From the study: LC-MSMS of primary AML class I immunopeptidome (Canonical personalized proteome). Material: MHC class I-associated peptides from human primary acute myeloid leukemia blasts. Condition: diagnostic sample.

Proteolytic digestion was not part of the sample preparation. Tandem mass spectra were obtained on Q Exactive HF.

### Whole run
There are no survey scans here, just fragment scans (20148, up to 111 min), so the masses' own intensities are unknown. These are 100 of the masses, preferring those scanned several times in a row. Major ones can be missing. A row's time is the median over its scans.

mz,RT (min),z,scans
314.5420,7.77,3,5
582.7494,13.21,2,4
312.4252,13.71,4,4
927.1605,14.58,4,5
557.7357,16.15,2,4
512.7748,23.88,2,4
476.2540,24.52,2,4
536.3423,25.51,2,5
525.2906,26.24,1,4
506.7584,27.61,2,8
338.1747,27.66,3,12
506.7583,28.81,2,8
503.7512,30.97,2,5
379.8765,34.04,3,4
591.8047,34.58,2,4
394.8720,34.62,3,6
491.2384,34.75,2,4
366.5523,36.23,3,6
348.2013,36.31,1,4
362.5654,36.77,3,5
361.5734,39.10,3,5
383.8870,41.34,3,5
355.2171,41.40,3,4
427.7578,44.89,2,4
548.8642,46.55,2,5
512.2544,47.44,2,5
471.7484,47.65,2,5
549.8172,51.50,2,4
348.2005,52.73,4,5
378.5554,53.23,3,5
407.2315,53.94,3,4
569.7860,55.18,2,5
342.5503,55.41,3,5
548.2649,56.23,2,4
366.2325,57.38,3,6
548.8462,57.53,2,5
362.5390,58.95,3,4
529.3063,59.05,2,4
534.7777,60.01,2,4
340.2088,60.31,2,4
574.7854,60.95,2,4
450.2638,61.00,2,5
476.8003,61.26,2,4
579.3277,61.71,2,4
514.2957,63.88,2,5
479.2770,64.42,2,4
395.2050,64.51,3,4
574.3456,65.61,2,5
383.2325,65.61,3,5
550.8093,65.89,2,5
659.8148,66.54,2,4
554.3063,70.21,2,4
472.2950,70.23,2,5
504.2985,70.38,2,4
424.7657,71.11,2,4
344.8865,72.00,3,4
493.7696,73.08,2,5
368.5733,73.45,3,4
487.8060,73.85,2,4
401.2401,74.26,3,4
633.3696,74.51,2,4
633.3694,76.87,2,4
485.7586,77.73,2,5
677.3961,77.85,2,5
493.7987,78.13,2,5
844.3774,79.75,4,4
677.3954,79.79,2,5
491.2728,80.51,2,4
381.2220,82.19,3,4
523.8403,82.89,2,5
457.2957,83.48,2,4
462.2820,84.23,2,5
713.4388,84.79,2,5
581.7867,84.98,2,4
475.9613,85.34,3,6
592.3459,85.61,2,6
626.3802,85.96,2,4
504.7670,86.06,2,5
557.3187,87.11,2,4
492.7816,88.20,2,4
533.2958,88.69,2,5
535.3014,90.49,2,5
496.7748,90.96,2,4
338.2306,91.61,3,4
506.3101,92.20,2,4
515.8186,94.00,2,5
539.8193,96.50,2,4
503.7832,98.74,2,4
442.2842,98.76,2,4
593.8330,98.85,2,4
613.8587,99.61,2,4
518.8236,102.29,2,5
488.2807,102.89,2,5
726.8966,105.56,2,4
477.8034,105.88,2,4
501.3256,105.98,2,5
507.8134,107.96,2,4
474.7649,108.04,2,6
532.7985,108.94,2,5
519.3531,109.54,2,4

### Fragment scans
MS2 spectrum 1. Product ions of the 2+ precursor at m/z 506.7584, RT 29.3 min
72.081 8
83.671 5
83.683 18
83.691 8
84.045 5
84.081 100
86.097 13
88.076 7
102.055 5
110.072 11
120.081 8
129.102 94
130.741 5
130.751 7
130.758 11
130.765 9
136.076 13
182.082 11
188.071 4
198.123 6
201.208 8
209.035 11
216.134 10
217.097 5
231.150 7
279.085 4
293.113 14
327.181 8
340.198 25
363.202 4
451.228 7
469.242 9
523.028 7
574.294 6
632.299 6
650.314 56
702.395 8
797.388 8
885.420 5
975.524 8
What each peak is: y1 +Y 182.082, y6 650.314, y7 +F 797.388, b2 +KS 216.134, b3 +F 363.202, b6 +PGG 574.294, b7 +K 702.395, y2-18 293.113, y6-18 632.299, b2-18 198.123, internal PGGK 340.198, internal PGGKE 469.242, E-18 immonium 84.045, K-17 immonium 84.081, E immonium 102.055, F immonium 120.081, Y immonium 136.076
Peptide candidates:
1) KSFPGGKEY (99%)
Protein: AP-1 complex subunit mu-1 (AP1M1, Q9BXS5) (or a close relative)

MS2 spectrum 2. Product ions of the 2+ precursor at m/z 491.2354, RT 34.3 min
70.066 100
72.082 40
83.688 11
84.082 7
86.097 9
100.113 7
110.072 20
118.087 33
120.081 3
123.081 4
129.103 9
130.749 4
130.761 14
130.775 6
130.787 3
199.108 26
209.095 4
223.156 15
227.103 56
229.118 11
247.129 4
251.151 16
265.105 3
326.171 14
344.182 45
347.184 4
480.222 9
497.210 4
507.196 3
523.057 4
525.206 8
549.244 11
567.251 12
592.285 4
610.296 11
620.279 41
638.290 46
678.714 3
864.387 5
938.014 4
What each peak is: y1 +V 118.087, y2 +E 247.129, y3 +P 344.182, b2 +HI 251.151, b4 +ND 480.222, b5 +S 567.251, b6 +A 638.290, b8 +PE 864.387, y2-18 229.118, y3-18 326.171, b3-18 347.184, b5-18 549.244, b6-18 620.279, a2 223.156, a6 610.296, internal PE-28 199.108, internal PE-18 209.095, internal PE 227.103, P immonium 70.066, V immonium 72.082, L/I immonium 86.097, H immonium 110.072
Peptide candidates:
1) HINDSAPEV (99%)
Protein: Cytoskeleton-associated protein 5 (CKAP5, Q14008)

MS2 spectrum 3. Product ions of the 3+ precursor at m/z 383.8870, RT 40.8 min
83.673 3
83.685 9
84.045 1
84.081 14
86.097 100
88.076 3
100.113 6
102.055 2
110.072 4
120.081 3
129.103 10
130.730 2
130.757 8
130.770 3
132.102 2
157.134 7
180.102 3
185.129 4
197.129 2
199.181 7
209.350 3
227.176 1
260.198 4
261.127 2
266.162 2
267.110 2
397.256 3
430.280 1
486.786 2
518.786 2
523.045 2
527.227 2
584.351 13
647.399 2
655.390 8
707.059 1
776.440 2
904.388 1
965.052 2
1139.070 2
What each peak is: y1 +L 132.102, y2 +K 260.198, y3 +H 397.256, y5 +HI 647.399, y6 +E 776.440, y8^2 +LM[Oxidation] 518.786, b2 +IL 227.176, y8-64^2 486.786, a2 199.181, internal LM[Oxidation] 261.127, internal HK 266.162, internal EH 267.110, internal LM[Oxidation]EH 527.227, E-18 immonium 84.045, K-17 immonium 84.081, L/I immonium 86.097, E immonium 102.055, H immonium 110.072
Peptide candidates:
1) ILM[Oxidation]EHIHKL (99%)
Protein: Large ribosomal subunit protein eL19 (RPL19, P84098)

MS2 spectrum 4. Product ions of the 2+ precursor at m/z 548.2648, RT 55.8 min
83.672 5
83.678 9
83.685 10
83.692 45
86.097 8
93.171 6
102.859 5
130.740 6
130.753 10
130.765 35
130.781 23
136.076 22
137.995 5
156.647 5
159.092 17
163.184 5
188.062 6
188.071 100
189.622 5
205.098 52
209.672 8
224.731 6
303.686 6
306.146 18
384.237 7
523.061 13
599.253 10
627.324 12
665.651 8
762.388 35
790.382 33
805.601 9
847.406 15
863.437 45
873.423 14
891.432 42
What each peak is: y1 +W 205.098, y2 +T 306.146, b4 384.237, b6 +EN 627.324, b7 +Y 790.382, b8 +T 891.432, b8-18 873.423, a7 762.388, a8 863.437, Y immonium 136.076, W immonium 159.092
Peptide candidates:
1) GAVRENYTW (99%)
Protein: NudC domain-containing protein 3 (NUDCD3, Q8IVD9)

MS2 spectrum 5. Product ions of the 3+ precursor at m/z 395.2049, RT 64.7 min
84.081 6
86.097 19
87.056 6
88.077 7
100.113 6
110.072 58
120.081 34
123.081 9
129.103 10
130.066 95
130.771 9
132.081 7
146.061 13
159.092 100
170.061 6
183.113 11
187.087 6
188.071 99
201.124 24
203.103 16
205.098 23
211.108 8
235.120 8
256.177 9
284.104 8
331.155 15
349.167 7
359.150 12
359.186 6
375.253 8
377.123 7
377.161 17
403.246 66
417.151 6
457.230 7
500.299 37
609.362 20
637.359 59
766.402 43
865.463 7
What each peak is: y1 +W 205.098, b2 +RV 256.177, b3 +F 403.246, b4 +P 500.299, b5 +H 637.359, b6 +E 766.402, b7 +V 865.463, y1-18 187.087, a3 375.253, a5 609.362, internal PH 235.120, N immonium 87.056, H immonium 110.072, F immonium 120.081, W immonium 159.092
Peptide candidates:
1) RVFPHEVNW (99%)
Protein: General transcription factor 3C polypeptide 1 (GTF3C1, Q12789)

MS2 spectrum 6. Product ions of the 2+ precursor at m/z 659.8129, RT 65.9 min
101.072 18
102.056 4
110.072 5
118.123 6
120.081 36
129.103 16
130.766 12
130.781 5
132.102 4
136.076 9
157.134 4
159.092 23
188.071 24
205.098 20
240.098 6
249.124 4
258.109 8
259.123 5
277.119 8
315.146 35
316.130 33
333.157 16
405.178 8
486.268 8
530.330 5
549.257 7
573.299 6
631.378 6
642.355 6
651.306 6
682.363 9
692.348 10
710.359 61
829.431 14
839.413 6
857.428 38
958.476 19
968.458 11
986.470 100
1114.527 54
What each peak is: y1 +W 205.098, y2 +Q 333.157, b4 486.268, b5 +S 573.299, b6 +H 710.359, b7 +F 857.428, b8 +E 986.470, b9 +Q 1114.527, y2-18 315.146, y2-17 316.130, b6-18 692.348, b7-18 839.413, b8-18 968.458, b9-17^2 549.257, a1 102.056, a6 682.363, a7 829.431, a8 958.476, precursor-17^2 651.306, internal EQ-18 240.098, internal FE-28 249.124, internal EQ 258.109, internal FE 277.119, internal FEQ 405.178, Q immonium 101.072, H immonium 110.072, F immonium 120.081, W immonium 159.092
Peptide candidates:
1) ESLRSHFEQW (99%)
Protein: Heterogeneous nuclear ribonucleoprotein A1 (HNRNPA1, P09651) (or a close relative)

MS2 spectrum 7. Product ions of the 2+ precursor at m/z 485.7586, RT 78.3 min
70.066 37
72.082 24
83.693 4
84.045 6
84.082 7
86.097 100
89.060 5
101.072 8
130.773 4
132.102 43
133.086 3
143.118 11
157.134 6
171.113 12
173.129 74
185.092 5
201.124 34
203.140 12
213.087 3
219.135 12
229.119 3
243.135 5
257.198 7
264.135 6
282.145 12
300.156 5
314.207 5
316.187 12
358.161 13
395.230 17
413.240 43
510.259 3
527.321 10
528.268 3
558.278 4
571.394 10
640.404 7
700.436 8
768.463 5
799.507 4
What each peak is: y1 +I 132.102, y2 +S 219.135, y3 +P 316.187, y4 +P 413.240, y5 +D 528.268, b2 +SI 201.124, b3 +L 314.207, b5 +ED 558.278, y4-18 395.230, y5-18 510.259, a2 173.129, internal PS 185.092, internal DP 213.087, internal LE 243.135, internal PPS-18 264.135, internal PPS 282.145, internal LED 358.161, P immonium 70.066, E-18 immonium 84.045, L/I immonium 86.097
Peptide candidates:
1) SILEDPPSI (99%)
Protein: Integrator complex subunit 13 (INTS13, Q9NVM9)

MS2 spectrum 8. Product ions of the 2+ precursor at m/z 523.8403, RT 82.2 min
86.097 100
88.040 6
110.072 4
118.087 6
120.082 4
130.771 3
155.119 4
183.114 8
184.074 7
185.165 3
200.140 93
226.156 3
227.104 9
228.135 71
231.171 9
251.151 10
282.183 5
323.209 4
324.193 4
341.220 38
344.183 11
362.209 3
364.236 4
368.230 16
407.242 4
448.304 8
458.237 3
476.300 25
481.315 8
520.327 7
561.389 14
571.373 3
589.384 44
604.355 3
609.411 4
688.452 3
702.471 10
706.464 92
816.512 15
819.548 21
What each peak is: y1 +V 118.087, y2 +I 231.171, y3 +H 368.230, y4 +L 481.315, y5 +K 609.411, y6 +P 706.464, y7 +L 819.548, b2 +NL 228.135, b3 +L 341.220, b7 816.512, b3-18 323.209, b3-17 324.193, a2 200.140, internal PK 226.156, internal LH 251.151, internal LHI 364.236, internal PKLH 476.300, internal PKLHI 589.384, L/I immonium 86.097, H immonium 110.072
Peptide candidates:
1) NLLPKLHIV (99%)
Protein: Chloride intracellular channel protein 4 (CLIC4, Q9Y696) (or a close relative)

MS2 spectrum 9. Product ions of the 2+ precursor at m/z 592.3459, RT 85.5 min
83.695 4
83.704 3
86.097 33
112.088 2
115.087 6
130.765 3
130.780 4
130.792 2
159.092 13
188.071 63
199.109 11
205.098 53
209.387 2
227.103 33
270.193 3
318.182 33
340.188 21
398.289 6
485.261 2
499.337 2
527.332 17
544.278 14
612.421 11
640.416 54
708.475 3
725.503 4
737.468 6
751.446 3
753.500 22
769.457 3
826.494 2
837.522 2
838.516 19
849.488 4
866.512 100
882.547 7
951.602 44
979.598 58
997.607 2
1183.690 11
What each peak is: y1 +W 205.098, y2 +L 318.182, y4 +PE 544.278, b2 +RI 270.193, b3 +K 398.289, b4 +E 527.332, b5 +L 640.416, b6 +P 737.468, b7 +E 866.512, b8 +L 979.598, b7-17 849.488, a4 499.337, a5 612.421, a7 838.516, a8 951.602, precursor 1183.690, internal PE-28 199.109, internal PE 227.103, internal ELP 340.188, L/I immonium 86.097, R-17 immonium 112.088, W immonium 159.092
Peptide candidates:
1) RIKELPELW (99%)
Protein: Cbp/p300-interacting transactivator 2 (CITED2, Q99967)

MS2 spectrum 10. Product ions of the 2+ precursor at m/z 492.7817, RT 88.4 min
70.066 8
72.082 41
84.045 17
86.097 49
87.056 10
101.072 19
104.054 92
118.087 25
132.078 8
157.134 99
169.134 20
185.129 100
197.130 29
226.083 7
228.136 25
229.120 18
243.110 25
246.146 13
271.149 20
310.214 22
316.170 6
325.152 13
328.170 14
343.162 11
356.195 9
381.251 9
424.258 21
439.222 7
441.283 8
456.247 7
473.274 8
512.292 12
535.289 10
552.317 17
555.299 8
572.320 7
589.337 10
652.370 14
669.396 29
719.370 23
What each peak is: y1 +V 118.087, y2 +Q 246.146, y4 +LN 473.274, y6 +PV 669.396, b2 +AL 185.129, b3 +M 316.170, b5 +PV 512.292, y2-18 228.136, y2-17 229.120, y3-17 343.162, y4-17 456.247, y6-17 652.370, a2 157.134, internal PV-28 169.134, internal PV 197.130, internal NQ 243.110, internal PVL 310.214, internal MPV 328.170, internal LNQ 356.195, internal PVLN 424.258, internal PVLNQ 552.317, P immonium 70.066, V immonium 72.082, Q-17 immonium 84.045, L/I immonium 86.097, N immonium 87.056, Q immonium 101.072, M immonium 104.054
Peptide candidates:
1) ALMPVLNQV (99%)
Protein: Exosome complex component MTR3 (EXOSC6, Q5RKV6)

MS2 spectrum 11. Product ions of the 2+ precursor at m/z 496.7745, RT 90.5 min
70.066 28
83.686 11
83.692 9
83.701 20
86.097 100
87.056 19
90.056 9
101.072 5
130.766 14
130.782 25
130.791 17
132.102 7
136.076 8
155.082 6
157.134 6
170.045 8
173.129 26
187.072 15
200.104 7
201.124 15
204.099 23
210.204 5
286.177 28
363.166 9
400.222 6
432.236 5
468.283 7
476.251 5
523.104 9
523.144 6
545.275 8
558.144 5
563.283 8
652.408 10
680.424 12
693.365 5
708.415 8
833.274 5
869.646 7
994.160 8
What each peak is: y1 +A 90.056, y2 +N 204.099, b2 +SL 201.124, b4 +AQ 400.222, b5 +Y 563.283, y2-17 187.072, b5-18 545.275, a2 173.129, internal AQ 200.104, internal AQY 363.166, internal LAQY 476.251, L/I immonium 86.097, N immonium 87.056, Q immonium 101.072, Y immonium 136.076
Peptide candidates:
1) SLAQYLINA (99%)
Protein: Poly(rC)-binding protein 1 (PCBP1, Q15365) (or a close relative)

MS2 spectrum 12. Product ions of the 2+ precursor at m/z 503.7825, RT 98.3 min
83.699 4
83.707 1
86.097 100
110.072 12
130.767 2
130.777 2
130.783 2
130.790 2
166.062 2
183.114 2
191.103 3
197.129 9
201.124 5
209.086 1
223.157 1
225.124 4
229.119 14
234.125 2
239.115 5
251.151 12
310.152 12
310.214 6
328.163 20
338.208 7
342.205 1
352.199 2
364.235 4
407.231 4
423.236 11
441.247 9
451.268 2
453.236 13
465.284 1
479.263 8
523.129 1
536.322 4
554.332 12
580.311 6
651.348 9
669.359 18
What each peak is: y2 +TA 191.103, y3 +H 328.163, y4 +I 441.247, y5 +I 554.332, y6 +D 669.359, b2 +[Gln->pyro-Glu]-QL 225.124, b3 +I 338.208, b4 +D 453.236, y3-18 310.152, y4-18 423.236, y5-18 536.322, y6-18 651.348, a2 197.129, a3 310.214, internal ID-28 201.124, internal IH-28 223.157, internal ID 229.119, internal HT 239.115, internal IH 251.151, internal LID 342.205, internal IHT 352.199, internal IIH 364.235, internal IIHT 465.284, internal DIIH 479.263, L/I immonium 86.097, H immonium 110.072
Peptide candidates:
1) [Gln->pyro-Glu]-QLIDIIHTA (99%)
Protein: Testis-expressed protein 10 (TEX10, Q9NXF1)

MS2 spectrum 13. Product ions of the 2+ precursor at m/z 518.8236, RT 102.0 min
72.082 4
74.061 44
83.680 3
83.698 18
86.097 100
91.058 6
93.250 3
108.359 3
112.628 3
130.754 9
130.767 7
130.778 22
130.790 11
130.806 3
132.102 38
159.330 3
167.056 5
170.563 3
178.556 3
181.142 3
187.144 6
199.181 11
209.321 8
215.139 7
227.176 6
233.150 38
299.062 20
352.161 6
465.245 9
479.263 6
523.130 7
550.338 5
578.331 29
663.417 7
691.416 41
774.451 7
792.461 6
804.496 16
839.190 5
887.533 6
What each peak is: y1 +L 132.102, y2 +T 233.150, b2 +LL 227.176, b4 +DH 479.263, b5 +V 578.331, b6 +L 691.416, b7 +L 804.496, y2-18 215.139, y7-18 792.461, b8-18 887.533, a2 199.181, a5 550.338, a6 663.417, internal DHV 352.161, internal LDHV 465.245, V immonium 72.082, T immonium 74.061, L/I immonium 86.097
Peptide candidates:
1) LLDHVLLTL (99%)
Protein: Talin-1 (TLN1, Q9Y490)

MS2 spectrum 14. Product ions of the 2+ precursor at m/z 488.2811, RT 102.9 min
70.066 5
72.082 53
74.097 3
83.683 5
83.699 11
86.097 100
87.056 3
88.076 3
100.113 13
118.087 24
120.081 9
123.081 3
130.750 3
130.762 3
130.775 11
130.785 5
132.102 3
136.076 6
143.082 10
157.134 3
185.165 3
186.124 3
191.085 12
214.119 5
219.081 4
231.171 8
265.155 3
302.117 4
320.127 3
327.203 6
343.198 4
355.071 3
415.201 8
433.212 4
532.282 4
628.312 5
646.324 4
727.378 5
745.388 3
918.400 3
What each peak is: y1 +V 118.087, y2 +L 231.171, b2 +SM 219.081, b3 +T 320.127, b4 +L 433.212, b5 +V 532.282, b6 +N 646.324, b7 +V 745.388, b3-18 302.117, b4-18 415.201, b6-18 628.312, b7-18 727.378, a2 191.085, internal VN-28 186.124, internal VN 214.119, internal LVN 327.203, V immonium 72.082, L/I immonium 86.097, N immonium 87.056
Peptide candidates:
1) SMTLVNVLV (99%)
Protein: Armadillo repeat-containing protein 8 (ARMC8, Q8IUR7)

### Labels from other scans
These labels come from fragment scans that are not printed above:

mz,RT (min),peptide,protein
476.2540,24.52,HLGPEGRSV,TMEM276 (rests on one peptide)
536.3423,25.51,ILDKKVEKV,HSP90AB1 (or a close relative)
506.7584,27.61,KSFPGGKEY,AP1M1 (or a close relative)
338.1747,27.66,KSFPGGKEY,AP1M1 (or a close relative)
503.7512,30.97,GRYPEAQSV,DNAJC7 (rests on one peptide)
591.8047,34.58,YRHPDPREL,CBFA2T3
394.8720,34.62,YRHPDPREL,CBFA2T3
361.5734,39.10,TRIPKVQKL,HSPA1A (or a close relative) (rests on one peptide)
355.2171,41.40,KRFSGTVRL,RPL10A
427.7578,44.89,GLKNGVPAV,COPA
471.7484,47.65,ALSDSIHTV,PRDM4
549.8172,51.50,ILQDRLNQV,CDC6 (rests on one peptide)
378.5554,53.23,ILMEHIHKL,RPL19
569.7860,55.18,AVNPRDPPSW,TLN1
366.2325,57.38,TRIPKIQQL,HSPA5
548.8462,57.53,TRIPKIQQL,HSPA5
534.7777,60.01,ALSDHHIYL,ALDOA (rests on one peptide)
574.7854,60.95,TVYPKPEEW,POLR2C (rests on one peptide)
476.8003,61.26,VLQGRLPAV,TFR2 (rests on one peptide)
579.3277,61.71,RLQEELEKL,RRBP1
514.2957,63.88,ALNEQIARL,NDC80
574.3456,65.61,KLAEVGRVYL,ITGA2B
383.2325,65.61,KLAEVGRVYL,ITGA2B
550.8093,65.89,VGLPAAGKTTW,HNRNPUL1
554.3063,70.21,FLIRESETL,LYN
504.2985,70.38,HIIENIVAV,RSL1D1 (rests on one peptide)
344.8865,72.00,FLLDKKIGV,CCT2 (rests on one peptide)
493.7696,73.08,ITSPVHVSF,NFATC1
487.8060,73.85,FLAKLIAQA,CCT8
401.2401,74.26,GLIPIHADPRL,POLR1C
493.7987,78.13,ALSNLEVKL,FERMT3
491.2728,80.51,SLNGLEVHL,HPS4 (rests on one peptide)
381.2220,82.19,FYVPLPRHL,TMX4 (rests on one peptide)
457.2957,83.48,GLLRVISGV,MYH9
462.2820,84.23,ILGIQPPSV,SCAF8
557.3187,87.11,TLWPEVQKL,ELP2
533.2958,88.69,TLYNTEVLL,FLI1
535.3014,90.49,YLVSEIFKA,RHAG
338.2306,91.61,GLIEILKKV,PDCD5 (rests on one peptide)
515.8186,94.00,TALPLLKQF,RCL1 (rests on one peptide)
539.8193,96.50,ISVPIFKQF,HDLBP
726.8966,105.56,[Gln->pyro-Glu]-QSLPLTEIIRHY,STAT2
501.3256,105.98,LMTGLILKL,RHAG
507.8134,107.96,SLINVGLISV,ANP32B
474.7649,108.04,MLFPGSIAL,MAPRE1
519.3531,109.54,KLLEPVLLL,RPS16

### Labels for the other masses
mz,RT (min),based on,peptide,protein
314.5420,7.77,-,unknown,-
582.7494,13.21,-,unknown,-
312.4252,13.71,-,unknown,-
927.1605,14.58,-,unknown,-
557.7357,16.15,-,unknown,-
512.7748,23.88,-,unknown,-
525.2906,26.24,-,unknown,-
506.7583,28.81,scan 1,KSFPGGKEY,AP1M1 (or a close relative)
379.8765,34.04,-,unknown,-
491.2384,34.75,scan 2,HINDSAPEV,CKAP5
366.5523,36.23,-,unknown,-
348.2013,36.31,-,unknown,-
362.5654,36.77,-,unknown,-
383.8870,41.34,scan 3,ILM[Oxidation]EHIHKL,RPL19
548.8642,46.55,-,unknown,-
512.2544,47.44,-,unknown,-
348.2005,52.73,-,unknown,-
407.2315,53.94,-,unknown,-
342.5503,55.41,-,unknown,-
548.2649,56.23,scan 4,GAVRENYTW,NUDCD3
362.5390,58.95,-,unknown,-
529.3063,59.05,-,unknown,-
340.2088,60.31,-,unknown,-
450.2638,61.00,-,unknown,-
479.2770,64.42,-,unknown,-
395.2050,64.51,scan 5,RVFPHEVNW,GTF3C1
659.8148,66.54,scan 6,ESLRSHFEQW,HNRNPA1 (or a close relative)
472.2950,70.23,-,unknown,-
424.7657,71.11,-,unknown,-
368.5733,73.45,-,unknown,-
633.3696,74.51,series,"probably a PEG-type polymer or detergent, one of a series 44.026 Da apart in neutral mass",-
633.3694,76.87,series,"probably a PEG-type polymer or detergent, one of a series 44.026 Da apart in neutral mass",-
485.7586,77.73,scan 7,SILEDPPSI,INTS13
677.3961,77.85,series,"probably a PEG-type polymer or detergent, one of a series 44.026 Da apart in neutral mass",-
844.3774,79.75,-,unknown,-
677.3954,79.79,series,"probably a PEG-type polymer or detergent, one of a series 44.026 Da apart in neutral mass",-
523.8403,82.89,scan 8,NLLPKLHIV,CLIC4 (or a close relative)
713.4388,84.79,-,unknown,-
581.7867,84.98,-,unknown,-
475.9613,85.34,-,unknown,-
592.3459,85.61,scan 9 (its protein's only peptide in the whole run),RIKELPELW,CITED2 (rests on one peptide)
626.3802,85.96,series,"probably a PEG-type polymer or detergent, one of a series 44.026 Da apart in neutral mass",-
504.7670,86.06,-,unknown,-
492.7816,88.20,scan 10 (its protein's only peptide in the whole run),ALMPVLNQV,EXOSC6 (rests on one peptide)
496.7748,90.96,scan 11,SLAQYLINA,PCBP1 (or a close relative)
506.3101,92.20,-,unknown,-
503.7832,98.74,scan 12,[Gln->pyro-Glu]-QLIDIIHTA,TEX10
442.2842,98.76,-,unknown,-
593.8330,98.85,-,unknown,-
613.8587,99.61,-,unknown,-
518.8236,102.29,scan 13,LLDHVLLTL,TLN1
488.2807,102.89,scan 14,SMTLVNVLV,ARMC8
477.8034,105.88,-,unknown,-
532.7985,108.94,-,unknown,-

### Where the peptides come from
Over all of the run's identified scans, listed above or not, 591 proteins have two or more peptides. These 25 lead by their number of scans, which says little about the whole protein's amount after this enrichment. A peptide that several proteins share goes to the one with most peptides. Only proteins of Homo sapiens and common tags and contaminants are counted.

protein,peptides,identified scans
"Talin-1 (TLN1, Q9Y490)",21,36
"Microtubule-actin cross-linking factor 1, isoforms 1/2/3/4/5 (MACF1, Q9UPN3)",16,22
"AP-1 complex subunit mu-1 (AP1M1, Q9BXS5)",4,19
"Large ribosomal subunit protein eL19 (RPL19, P84098)",3,15
"DNA-dependent protein kinase catalytic subunit (PRKDC, P78527)",10,13
"Putative HERC2-like protein 3 (HERC2P3, Q9BVR0)",7,13
"Integrin alpha-IIb (ITGA2B, P08514)",4,13
"Elongation factor 2 (EEF2, P13639)",4,13
"Microtubule-associated protein RP/EB family member 1 (MAPRE1, Q15691)",3,13
"Nucleoprotein TPR (TPR, P12270)",8,12
"Vimentin (VIM, P08670)",7,12
"Telomere-associated protein RIF1 (RIF1, Q5UIP0)",7,11
"Integrator complex subunit 13 (INTS13, Q9NVM9)",6,11
"DNA ligase 1 (LIG1, P18858)",3,11
"Endoplasmic reticulum chaperone BiP (HSPA5, P11021)",3,10
"HLA class I histocompatibility antigen, B alpha chain (HLA-B, P01889)",6,9
"Large ribosomal subunit protein uL1 (RPL10A, P62906)",5,9
"Syntaxin-binding protein 5 (STXBP5, Q5T5C0)",5,9
"DNA topoisomerase 2-alpha (TOP2A, P11388)",5,9
"Mast cell carboxypeptidase A (CPA3, P15088)",5,9
"Zinc transporter ZIP3 (SLC39A3, Q9BRY0)",4,9
"Cytoskeleton-associated protein 5 (CKAP5, Q14008)",6,8
"Heat shock cognate 71 kDa protein (HSPA8, P11142)",6,8
"Keratin, type II cytoskeletal 1 (KRT1, P04264), a common contaminant",6,8
"Transcription intermediary factor 1-alpha (TRIM24, O15164)",5,8